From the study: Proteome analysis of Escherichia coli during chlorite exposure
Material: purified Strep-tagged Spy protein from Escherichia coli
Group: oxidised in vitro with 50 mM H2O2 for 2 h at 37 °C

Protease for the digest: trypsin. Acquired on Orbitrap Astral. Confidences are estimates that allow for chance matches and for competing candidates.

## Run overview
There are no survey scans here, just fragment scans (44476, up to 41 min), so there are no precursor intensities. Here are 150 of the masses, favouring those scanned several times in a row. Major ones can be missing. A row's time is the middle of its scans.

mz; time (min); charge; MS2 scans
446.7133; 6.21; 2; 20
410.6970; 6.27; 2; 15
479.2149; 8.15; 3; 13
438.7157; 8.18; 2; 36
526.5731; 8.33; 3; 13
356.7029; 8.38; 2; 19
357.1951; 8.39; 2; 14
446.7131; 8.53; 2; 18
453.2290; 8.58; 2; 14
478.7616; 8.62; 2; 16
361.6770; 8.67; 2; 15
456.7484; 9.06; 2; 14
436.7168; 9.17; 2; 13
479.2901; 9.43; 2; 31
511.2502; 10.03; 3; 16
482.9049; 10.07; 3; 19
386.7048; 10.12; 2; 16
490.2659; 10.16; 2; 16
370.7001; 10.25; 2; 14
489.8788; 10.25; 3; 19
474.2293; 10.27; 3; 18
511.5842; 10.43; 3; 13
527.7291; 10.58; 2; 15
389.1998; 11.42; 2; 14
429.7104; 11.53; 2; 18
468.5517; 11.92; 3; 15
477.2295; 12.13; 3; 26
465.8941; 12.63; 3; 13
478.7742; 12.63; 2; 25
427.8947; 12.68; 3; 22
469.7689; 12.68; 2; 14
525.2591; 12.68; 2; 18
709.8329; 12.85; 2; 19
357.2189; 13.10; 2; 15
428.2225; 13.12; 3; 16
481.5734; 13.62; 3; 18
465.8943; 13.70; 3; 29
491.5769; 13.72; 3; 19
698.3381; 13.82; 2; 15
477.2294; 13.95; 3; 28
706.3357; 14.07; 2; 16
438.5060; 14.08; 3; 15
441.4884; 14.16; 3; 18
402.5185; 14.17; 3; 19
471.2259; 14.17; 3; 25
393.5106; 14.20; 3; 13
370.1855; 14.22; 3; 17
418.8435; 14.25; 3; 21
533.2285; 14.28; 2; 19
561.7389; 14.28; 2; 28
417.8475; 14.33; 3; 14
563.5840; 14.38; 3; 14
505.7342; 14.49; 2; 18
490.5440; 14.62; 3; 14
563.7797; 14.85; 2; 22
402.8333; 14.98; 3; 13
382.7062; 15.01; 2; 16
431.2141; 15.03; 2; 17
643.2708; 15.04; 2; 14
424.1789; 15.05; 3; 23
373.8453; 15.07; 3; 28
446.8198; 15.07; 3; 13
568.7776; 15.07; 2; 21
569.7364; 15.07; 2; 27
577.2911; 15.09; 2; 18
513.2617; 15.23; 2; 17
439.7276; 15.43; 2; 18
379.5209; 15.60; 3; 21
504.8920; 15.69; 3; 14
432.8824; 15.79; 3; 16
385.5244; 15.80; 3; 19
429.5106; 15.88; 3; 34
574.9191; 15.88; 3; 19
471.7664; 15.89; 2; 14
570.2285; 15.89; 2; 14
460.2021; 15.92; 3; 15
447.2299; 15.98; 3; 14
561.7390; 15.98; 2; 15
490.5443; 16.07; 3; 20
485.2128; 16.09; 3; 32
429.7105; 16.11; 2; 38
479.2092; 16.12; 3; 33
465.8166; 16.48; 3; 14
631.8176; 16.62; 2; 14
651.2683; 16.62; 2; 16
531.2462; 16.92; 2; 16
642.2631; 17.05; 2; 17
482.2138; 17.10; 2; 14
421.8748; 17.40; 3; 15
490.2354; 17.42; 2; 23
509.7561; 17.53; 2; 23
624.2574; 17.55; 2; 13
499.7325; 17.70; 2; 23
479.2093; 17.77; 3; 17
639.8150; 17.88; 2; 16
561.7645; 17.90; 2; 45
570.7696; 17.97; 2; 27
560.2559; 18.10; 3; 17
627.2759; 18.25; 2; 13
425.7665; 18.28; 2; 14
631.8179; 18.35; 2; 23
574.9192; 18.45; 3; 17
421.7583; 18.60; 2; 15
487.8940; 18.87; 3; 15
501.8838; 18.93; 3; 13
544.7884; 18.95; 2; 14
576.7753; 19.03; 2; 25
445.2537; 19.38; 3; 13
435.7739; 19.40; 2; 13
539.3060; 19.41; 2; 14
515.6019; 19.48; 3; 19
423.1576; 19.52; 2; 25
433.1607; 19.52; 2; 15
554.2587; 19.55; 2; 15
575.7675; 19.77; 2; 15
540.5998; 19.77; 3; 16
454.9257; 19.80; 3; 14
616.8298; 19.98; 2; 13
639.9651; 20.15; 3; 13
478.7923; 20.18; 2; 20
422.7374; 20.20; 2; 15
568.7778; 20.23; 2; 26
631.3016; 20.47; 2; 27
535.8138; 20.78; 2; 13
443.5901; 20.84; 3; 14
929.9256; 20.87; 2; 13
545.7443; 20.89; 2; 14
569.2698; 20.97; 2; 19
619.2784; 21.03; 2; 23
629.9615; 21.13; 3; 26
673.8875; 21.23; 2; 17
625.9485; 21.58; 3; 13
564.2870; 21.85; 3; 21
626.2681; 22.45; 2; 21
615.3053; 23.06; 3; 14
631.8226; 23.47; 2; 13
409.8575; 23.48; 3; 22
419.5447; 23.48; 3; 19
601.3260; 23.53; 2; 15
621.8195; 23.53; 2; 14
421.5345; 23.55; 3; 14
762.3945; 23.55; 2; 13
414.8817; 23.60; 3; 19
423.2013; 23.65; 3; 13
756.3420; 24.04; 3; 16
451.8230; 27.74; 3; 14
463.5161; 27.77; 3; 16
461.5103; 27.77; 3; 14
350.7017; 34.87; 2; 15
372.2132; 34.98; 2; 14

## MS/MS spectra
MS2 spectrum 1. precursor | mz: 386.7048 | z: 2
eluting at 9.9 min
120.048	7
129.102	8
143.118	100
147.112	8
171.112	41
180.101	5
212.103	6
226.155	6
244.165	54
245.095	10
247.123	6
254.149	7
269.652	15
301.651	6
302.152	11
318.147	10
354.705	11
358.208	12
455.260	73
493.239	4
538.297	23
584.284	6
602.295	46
Assignment: GLM(+15.99)PNPK (confidence 99%)
Protein: Large ribosomal subunit protein uL1 (rplA, P0A7L2)
Ions assigned:
120.048	7 (?)
129.102	8 (y1-H2O)
143.118	100 (a2)
147.112	8 (y1)
171.112	41 (b2)
180.101	5 (?)
212.103	6 (int(PN))
226.155	6 (y2-H2O)
244.165	54 (y2)
245.095	10 (int(M(+15.99)P))
247.123	6 (?)
254.149	7 (b3-CH4SO)
269.652	15 (y5-CH4SO++)
301.651	6 (y5++)
302.152	11 (?)
318.147	10 (b3)
354.705	11 (p-CH4SO++)
358.208	12 (y3)
455.260	73 (y4)
493.239	4 (?)
538.297	23 (y5-CH4SO)
584.284	6 (?)
602.295	46 (y5)

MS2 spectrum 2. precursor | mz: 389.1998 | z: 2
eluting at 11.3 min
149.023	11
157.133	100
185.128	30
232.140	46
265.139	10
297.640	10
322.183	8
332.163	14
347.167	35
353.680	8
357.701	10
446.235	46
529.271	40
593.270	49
Assignment: AIM(+15.99)VN(+0.98)GR (confidence 99%)
Protein: Small ribosomal subunit protein uS4 (rpsD, P0A7W0)
Ions assigned:
149.023	11 (?)
157.133	100 (a2)
185.128	30 (b2)
232.140	46 (y2)
265.139	10 (?)
297.640	10 (?)
322.183	8 (?)
332.163	14 (b3)
347.167	35 (y3)
353.680	8 (y6++)
357.701	10 (?)
446.235	46 (y4)
529.271	40 (y5-CH4SO)
593.270	49 (y5)

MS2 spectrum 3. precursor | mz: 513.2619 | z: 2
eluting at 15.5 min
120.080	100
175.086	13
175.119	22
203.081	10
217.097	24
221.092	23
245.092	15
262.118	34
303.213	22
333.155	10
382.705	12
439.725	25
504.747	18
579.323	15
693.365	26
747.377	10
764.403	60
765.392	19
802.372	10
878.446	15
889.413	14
Assignment: FNAM(+15.99)KDKR (confidence 99%)
Protein: Tail-specific protease (prc, P23865)
Ions assigned:
120.080	100 (F immonium)
175.086	13 (?)
175.119	22 (y1)
203.081	10 (?)
217.097	24 (?)
221.092	23 (?)
245.092	15 (b2-NH3)
262.118	34 (b2)
303.213	22 (y2)
333.155	10 (b3)
382.705	12 (y6++)
439.725	25 (y7++)
504.747	18 (p-NH3++)
579.323	15 (?)
693.365	26 (y5)
747.377	10 (y6-NH3)
764.403	60 (y6)
765.392	19 (?)
802.372	10 (?)
878.446	15 (y7)
889.413	14 (?)

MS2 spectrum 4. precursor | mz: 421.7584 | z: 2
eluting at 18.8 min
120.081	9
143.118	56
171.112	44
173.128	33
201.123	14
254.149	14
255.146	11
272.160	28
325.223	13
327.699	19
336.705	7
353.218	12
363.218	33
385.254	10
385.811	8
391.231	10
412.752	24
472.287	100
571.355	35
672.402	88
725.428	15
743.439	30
Assignment: VATVSLPR (confidence 99%)
Protein: Trypsin (P00761, Sus scrofa), a common contaminant
Ions assigned:
120.081	9 (?)
143.118	56 (a2)
171.112	44 (b2)
173.128	33 (int(TV-CO))
201.123	14 (int(TV))
254.149	14 (b3-H2O)
255.146	11 (y2-NH3)
272.160	28 (b3)
325.223	13 (?)
327.699	19 (y6-H2O++)
336.705	7 (y6++)
353.218	12 (b4-H2O)
363.218	33 (y7-H2O++)
385.254	10 (y3)
385.811	8 (?)
391.231	10 (?)
412.752	24 (p-H2O++)
472.287	100 (y4)
571.355	35 (?)
672.402	88 (y6)
725.428	15 (y7-H2O)
743.439	30 (y7)

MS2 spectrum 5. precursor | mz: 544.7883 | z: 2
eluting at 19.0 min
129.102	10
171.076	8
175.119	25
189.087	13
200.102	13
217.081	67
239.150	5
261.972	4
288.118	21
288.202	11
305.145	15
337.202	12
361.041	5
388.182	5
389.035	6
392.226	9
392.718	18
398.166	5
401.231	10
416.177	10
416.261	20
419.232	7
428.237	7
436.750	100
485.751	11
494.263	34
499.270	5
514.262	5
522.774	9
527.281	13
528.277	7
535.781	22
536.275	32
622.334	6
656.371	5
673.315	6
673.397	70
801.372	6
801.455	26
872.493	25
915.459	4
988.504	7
Assignment: DTANVATAAVR (confidence 90%)
Protein: histidine kinase (Z5692, A0A9Q6ZAH1)
Ions assigned:
129.102	10 (?)
171.076	8 (?)
175.119	25 (y1)
189.087	13 (a2)
200.102	13 (?)
217.081	67 (b2)
239.150	5 (?)
261.972	4 (?)
288.118	21 (b3)
288.202	11 (?)
305.145	15 (?)
337.202	12 (?)
361.041	5 (?)
388.182	5 (?)
389.035	6 (?)
392.226	9 (y8-H2O++)
392.718	18 (y8-NH3++)
398.166	5 (?)
401.231	10 (y8++)
416.177	10 (?)
416.261	20 (y4)
419.232	7 (?)
428.237	7 (y9-NH3++)
436.750	100 (y9++)
485.751	11 (?)
494.263	34 (?)
499.270	5 (?)
514.262	5 (?)
522.774	9 (?)
527.281	13 (?)
528.277	7 (?)
535.781	22 (p-H2O++)
536.275	32 (p-NH3++)
622.334	6 (?)
656.371	5 (?)
673.315	6 (b7)
673.397	70 (?)
801.372	6 (?)
801.455	26 (y8)
872.493	25 (y9)
915.459	4 (?)
988.504	7 (?)

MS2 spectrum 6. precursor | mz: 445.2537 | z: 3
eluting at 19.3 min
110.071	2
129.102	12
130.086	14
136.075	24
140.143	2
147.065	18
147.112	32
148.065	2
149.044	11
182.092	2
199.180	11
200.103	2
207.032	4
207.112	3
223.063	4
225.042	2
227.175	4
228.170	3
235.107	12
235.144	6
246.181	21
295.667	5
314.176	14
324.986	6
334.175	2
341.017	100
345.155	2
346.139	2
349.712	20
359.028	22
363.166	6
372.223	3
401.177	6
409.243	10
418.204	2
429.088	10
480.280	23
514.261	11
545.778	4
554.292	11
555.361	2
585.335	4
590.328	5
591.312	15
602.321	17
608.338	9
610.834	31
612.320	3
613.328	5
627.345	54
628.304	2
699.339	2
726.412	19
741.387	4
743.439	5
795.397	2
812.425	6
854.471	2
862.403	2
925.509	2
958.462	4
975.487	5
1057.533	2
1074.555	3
Assignment: ILREDVQAYVK (confidence 99%)
Protein: Dihydrolipoyllysine-residue acetyltransferase component of pyruvate dehydrogenase complex (aceF, P06959)
Ions assigned:
110.071	2 (?)
129.102	12 (y1-H2O)
130.086	14 (y1-NH3)
136.075	24 (Y immonium)
140.143	2 (?)
147.065	18 (?)
147.112	32 (y1)
148.065	2 (?)
149.044	11 (?)
182.092	2 (?)
199.180	11 (a2)
200.103	2 (int(QA))
207.032	4 (?)
207.112	3 (int(AY-CO))
223.063	4 (?)
225.042	2 (?)
227.175	4 (b2)
228.170	3 (y2-H2O)
235.107	12 (int(AY))
235.144	6 (?)
246.181	21 (y2)
295.667	5 (?)
314.176	14 (b5++)
324.986	6 (?)
334.175	2 (int(AYV))
341.017	100 (?)
345.155	2 (?)
346.139	2 (?)
349.712	20 (?)
359.028	22 (?)
363.166	6 (int(QAY))
372.223	3 (?)
401.177	6 (int(RED))
409.243	10 (y3)
418.204	2 (?)
429.088	10 (?)
480.280	23 (y4)
514.261	11 (int(LRED))
545.778	4 (y9-NH3++)
554.292	11 (y9++)
555.361	2 (?)
585.335	4 (?)
590.328	5 (?)
591.312	15 (y5-NH3)
602.321	17 (y10-NH3++)
608.338	9 (y5)
610.834	31 (y10++)
612.320	3 (?)
613.328	5 (?)
627.345	54 (b5)
628.304	2 (?)
699.339	2 (?)
726.412	19 (b6)
741.387	4 (?)
743.439	5 (?)
795.397	2 (?)
812.425	6 (?)
854.471	2 (b7)
862.403	2 (?)
925.509	2 (b8)
958.462	4 (?)
975.487	5 (?)
1057.533	2 (?)
1074.555	3 (?)

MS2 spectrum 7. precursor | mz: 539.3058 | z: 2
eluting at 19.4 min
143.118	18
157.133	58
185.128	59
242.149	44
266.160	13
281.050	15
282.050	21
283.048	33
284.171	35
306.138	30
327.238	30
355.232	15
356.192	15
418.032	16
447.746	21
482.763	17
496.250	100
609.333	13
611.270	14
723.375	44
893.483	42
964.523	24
Assignment: IAGINIPDHK (confidence 99%)
Protein: Small ribosomal subunit protein uS13 (rpsM, P0A7T1)
Ions assigned:
143.118	18 (?)
157.133	58 (a2)
185.128	59 (b2)
242.149	44 (b3)
266.160	13 (y2-H2O)
281.050	15 (?)
282.050	21 (?)
283.048	33 (?)
284.171	35 (y2)
306.138	30 (?)
327.238	30 (a4)
355.232	15 (b4)
356.192	15 (int(AGIN))
418.032	16 (?)
447.746	21 (?)
482.763	17 (y9++)
496.250	100 (y4)
609.333	13 (y5)
611.270	14 (?)
723.375	44 (y6)
893.483	42 (y8)
964.523	24 (y9)

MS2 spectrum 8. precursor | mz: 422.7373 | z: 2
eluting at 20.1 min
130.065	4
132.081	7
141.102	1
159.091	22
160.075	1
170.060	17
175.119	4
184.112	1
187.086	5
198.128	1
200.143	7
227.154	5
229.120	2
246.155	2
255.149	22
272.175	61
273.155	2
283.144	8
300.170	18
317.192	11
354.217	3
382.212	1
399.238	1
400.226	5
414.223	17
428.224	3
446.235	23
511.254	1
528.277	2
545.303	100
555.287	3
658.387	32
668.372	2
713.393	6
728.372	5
Assignment: WIVEAAR (confidence 99%)
Protein: Small ribosomal subunit protein uS7 (rpsG, P66607)
Ions assigned:
130.065	4 (?)
132.081	7 (?)
141.102	1 (?)
159.091	22 (W immonium)
160.075	1 (?)
170.060	17 (?)
175.119	4 (y1)
184.112	1 (?)
187.086	5 (?)
198.128	1 (?)
200.143	7 (?)
227.154	5 (?)
229.120	2 (int(VE))
246.155	2 (y2)
255.149	22 (?)
272.175	61 (a2)
273.155	2 (y5++)
283.144	8 (?)
300.170	18 (b2)
317.192	11 (y3)
354.217	3 (?)
382.212	1 (?)
399.238	1 (b3)
400.226	5 (?)
414.223	17 (p-NH3++)
428.224	3 (y4-H2O)
446.235	23 (y4)
511.254	1 (?)
528.277	2 (b4)
545.303	100 (y5)
555.287	3 (?)
658.387	32 (y6)
668.372	2 (?)
713.393	6 (?)
728.372	5 (?)

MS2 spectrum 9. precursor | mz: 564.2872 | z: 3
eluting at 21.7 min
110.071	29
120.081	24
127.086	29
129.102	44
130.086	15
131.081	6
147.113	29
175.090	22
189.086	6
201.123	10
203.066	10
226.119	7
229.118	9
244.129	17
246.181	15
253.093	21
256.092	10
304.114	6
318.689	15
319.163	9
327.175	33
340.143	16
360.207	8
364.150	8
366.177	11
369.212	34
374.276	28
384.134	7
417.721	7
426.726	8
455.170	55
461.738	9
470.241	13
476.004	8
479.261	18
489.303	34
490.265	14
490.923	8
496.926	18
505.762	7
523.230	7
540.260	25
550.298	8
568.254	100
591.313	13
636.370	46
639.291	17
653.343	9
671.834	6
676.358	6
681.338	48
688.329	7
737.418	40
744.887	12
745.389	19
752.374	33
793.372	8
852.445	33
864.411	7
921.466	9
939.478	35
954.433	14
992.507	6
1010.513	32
Assignment: AMHDIIASDTFDKVK (confidence 99%)
Protein: Periplasmic chaperone Spy (spy, P77754)
Ions assigned:
110.071	29 (H immonium)
120.081	24 (F immonium)
127.086	29 (?)
129.102	44 (y1-H2O)
130.086	15 (y1-NH3)
131.081	6 (?)
147.113	29 (y1)
175.090	22 (a2)
189.086	6 (?)
201.123	10 (int(DI-CO))
203.066	10 (int(SD))
226.119	7 (?)
229.118	9 (int(DI))
244.129	17 (int(DK))
246.181	15 (y2)
253.093	21 (int(HD))
256.092	10 (?)
304.114	6 (int(SDT))
318.689	15 (y5++)
319.163	9 (?)
327.175	33 (?)
340.143	16 (b3)
360.207	8 (y6-H2O++)
364.150	8 (int(DTF))
366.177	11 (int(HDI))
369.212	34 (y6++)
374.276	28 (y3)
384.134	7 (int(MHD))
417.721	7 (y7-H2O++)
426.726	8 (y7++)
455.170	55 (b4)
461.738	9 (?)
470.241	13 (y8++)
476.004	8 (?)
479.261	18 (int(HDII))
489.303	34 (y4)
490.265	14 (int(FDKV))
490.923	8 (?)
496.926	18 (y13+++)
505.762	7 (y9++)
523.230	7 (?)
540.260	25 (a5)
550.298	8 (?)
568.254	100 (b5)
591.313	13 (?)
636.370	46 (y5)
639.291	17 (?)
653.343	9 (a6)
671.834	6 (?)
676.358	6 (y12++)
681.338	48 (b6)
688.329	7 (?)
737.418	40 (y6)
744.887	12 (y13++)
745.389	19 (y13++ isotope)
752.374	33 (b7)
793.372	8 (?)
852.445	33 (y7)
864.411	7 (?)
921.466	9 (y8-H2O)
939.478	35 (y8)
954.433	14 (b9)
992.507	6 (y9-H2O)
1010.513	32 (y9)

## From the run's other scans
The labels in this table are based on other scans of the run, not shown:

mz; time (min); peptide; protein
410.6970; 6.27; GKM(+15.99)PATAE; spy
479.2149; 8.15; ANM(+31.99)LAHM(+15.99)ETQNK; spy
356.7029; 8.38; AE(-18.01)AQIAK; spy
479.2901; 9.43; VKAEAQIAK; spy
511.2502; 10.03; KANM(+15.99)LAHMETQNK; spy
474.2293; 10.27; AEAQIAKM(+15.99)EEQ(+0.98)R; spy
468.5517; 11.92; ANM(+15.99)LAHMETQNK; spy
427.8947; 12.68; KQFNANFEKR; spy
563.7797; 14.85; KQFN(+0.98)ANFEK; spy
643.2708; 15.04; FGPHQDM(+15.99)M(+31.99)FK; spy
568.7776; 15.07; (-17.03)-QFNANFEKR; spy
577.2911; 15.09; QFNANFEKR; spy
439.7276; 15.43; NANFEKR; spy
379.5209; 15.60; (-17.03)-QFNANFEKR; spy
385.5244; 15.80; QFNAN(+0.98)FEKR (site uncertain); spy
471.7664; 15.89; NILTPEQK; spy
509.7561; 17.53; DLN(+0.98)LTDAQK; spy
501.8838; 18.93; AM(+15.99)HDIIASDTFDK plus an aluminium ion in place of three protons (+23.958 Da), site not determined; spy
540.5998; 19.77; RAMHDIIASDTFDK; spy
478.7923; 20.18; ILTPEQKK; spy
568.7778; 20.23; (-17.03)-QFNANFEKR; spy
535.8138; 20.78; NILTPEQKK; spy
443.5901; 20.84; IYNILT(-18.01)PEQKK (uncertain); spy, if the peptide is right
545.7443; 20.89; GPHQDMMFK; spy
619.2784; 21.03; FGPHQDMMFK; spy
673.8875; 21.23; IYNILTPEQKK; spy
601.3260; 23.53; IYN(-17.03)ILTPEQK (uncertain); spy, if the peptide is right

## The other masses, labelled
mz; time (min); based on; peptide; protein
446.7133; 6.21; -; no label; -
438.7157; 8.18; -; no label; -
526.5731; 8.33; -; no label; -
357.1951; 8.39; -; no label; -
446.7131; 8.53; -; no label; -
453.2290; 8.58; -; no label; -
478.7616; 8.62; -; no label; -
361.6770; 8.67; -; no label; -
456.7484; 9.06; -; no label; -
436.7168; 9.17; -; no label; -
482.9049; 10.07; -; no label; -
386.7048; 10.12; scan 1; GLM(+15.99)PNPK; rplA
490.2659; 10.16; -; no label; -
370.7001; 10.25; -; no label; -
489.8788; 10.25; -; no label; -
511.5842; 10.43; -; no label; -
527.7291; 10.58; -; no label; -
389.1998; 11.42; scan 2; AIM(+15.99)VN(+0.98)GR; rpsD
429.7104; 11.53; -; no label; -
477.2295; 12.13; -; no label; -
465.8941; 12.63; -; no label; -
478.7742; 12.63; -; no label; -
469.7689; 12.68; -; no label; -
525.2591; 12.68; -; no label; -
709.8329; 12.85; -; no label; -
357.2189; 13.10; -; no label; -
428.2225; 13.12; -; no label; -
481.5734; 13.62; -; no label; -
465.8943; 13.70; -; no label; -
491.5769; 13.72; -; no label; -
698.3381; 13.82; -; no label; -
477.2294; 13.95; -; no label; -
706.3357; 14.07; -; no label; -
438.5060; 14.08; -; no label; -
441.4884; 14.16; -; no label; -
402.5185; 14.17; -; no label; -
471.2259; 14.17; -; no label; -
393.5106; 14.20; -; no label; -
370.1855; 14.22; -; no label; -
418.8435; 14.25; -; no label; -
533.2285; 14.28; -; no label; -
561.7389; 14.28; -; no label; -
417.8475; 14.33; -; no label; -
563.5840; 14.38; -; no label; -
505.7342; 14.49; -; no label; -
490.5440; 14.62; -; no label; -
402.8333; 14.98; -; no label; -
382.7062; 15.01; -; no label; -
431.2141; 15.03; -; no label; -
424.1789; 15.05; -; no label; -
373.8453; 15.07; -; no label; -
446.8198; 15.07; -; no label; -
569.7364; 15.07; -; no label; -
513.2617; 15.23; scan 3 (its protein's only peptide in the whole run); FNAM(+15.99)KDKR; prc (rests on one peptide)
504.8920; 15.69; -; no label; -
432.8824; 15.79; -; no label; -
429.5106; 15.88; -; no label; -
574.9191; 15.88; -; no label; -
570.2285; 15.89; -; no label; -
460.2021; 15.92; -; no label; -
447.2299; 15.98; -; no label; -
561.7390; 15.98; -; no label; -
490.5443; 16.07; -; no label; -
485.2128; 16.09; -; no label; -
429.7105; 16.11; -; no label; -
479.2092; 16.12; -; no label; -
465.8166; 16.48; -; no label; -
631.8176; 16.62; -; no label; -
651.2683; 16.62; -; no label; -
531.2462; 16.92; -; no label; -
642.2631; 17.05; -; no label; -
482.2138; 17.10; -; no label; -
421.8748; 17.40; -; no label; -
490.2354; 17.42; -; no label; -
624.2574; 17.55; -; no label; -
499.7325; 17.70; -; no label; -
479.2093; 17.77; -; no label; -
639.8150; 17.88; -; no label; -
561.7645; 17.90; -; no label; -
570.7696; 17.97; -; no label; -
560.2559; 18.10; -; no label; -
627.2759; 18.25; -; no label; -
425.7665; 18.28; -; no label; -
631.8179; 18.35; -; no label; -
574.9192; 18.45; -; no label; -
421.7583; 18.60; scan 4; VATVSLPR; Trypsin (P00761) of Sus scrofa, a contaminant
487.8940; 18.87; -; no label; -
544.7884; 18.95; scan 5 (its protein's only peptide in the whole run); DTANVATAAVR; histidine kinase (A0A9Q6ZAH1) (rests on one peptide)
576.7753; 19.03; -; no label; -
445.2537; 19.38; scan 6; ILREDVQAYVK; aceF
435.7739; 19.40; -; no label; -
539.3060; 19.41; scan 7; IAGINIPDHK; rpsM
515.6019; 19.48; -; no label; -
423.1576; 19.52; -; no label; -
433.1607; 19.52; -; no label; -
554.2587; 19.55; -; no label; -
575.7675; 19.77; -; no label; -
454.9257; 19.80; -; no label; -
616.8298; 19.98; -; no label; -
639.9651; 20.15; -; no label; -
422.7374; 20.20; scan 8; WIVEAAR; rpsG
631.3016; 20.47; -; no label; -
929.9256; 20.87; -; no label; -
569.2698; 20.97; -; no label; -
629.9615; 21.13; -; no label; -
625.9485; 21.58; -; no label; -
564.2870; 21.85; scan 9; AMHDIIASDTFDKVK; spy
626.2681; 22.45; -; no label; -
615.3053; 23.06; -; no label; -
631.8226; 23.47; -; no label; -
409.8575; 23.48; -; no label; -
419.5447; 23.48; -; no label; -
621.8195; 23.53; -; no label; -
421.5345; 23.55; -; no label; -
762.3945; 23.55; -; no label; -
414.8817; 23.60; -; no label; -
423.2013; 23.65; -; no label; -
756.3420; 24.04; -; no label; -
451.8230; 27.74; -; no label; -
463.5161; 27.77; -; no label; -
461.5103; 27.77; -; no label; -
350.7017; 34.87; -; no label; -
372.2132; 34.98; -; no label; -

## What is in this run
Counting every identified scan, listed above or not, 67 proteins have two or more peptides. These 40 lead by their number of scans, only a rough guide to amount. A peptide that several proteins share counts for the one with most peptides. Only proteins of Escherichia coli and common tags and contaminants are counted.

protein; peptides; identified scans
Periplasmic chaperone Spy (spy, P77754); 60; 1085
Small ribosomal subunit protein uS4 (rpsD, P0A7W0); 13; 64
Dihydrolipoyllysine-residue acetyltransferase component of pyruvate dehydrogenase complex (aceF, P06959); 26; 58
Chaperone protein DnaK (dnaK, P0A6Z0); 21; 46
Large ribosomal subunit protein uL1 (rplA, P0A7L2); 12; 37
Small ribosomal subunit protein uS9 (rpsI, P0A7X5); 10; 35
Small ribosomal subunit protein uS3 (rpsC, P0A7V5); 15; 33
Small ribosomal subunit protein uS13 (rpsM, P0A7T1); 12; 32
Small ribosomal subunit protein uS5 (rpsE, P0A7W3); 11; 32
Small ribosomal subunit protein uS7 (rpsG, P66607); 12; 27
Small ribosomal subunit protein uS14 (rpsN, P0AG61); 8; 23
Dihydrolipoyl dehydrogenase (lpdA, P0A9P2); 13; 22
Small ribosomal subunit protein bS6 (rpsF, P0A4D1); 5; 21
Large ribosomal subunit protein bL21 (rplU, P0AG49); 7; 19
Large ribosomal subunit protein uL3 (rplC, P60440); 11; 18
Dihydrolipoyllysine-residue succinyltransferase component of 2-oxoglutarate dehydrogenase complex (sucB, P0AFG7); 9; 18
Trypsin (P00761, Sus scrofa), a common contaminant; 4; 18
Large ribosomal subunit protein uL2 (rplB, P60424); 8; 17
Large ribosomal subunit protein bL17 (rplQ, P0AG46); 9; 16
Large ribosomal subunit protein uL15 (rplO, P02413); 10; 15
Small ribosomal subunit protein uS11 (rpsK, P0A7S1); 7; 15
Large ribosomal subunit protein bL20 (rplT, P0A7L5); 8; 13
Small ribosomal subunit protein bS20 (rpsT, P0A7U9); 4; 13
Ribosomal large subunit pseudouridine synthase B (rluB, Q8X4Q8); 6; 12
Small ribosomal subunit protein bS1 (rpsA, P0AG69); 6; 11
Large ribosomal subunit protein bL19 (rplS, P0A7K8); 5; 11
Large ribosomal subunit protein uL13 (rplM, P0AA12); 5; 11
Small ribosomal subunit protein uS8 (rpsH, P0A7W9); 4; 11
Large ribosomal subunit protein uL22 (rplV, P61177); 3; 11
Large ribosomal subunit protein uL24 (rplX, P60625); 5; 10
Large ribosomal subunit protein uL6 (rplF, P0AG57); 4; 10
Integration host factor subunit alpha (ihfA, P0A6X9); 4; 10
Small ribosomal subunit protein uS15 (rpsO, P0ADZ4); 3; 10
Large ribosomal subunit protein bL9 (rplI, P0A7R3); 4; 9
GTPase ObgE/CgtA (obgE, P42641); 4; 9
Small ribosomal subunit protein bS16 (rpsP, P0A7T5); 4; 8
Small ribosomal subunit protein uS19 (rpsS, P0A7U5); 3; 8
Small ribosomal subunit protein bS21 (rpsU, P68681); 3; 8
Inhibitor of vertebrate lysozyme (ivy, P0AD60); 3; 7
Large ribosomal subunit protein uL18 (rplR, P0C020); 4; 6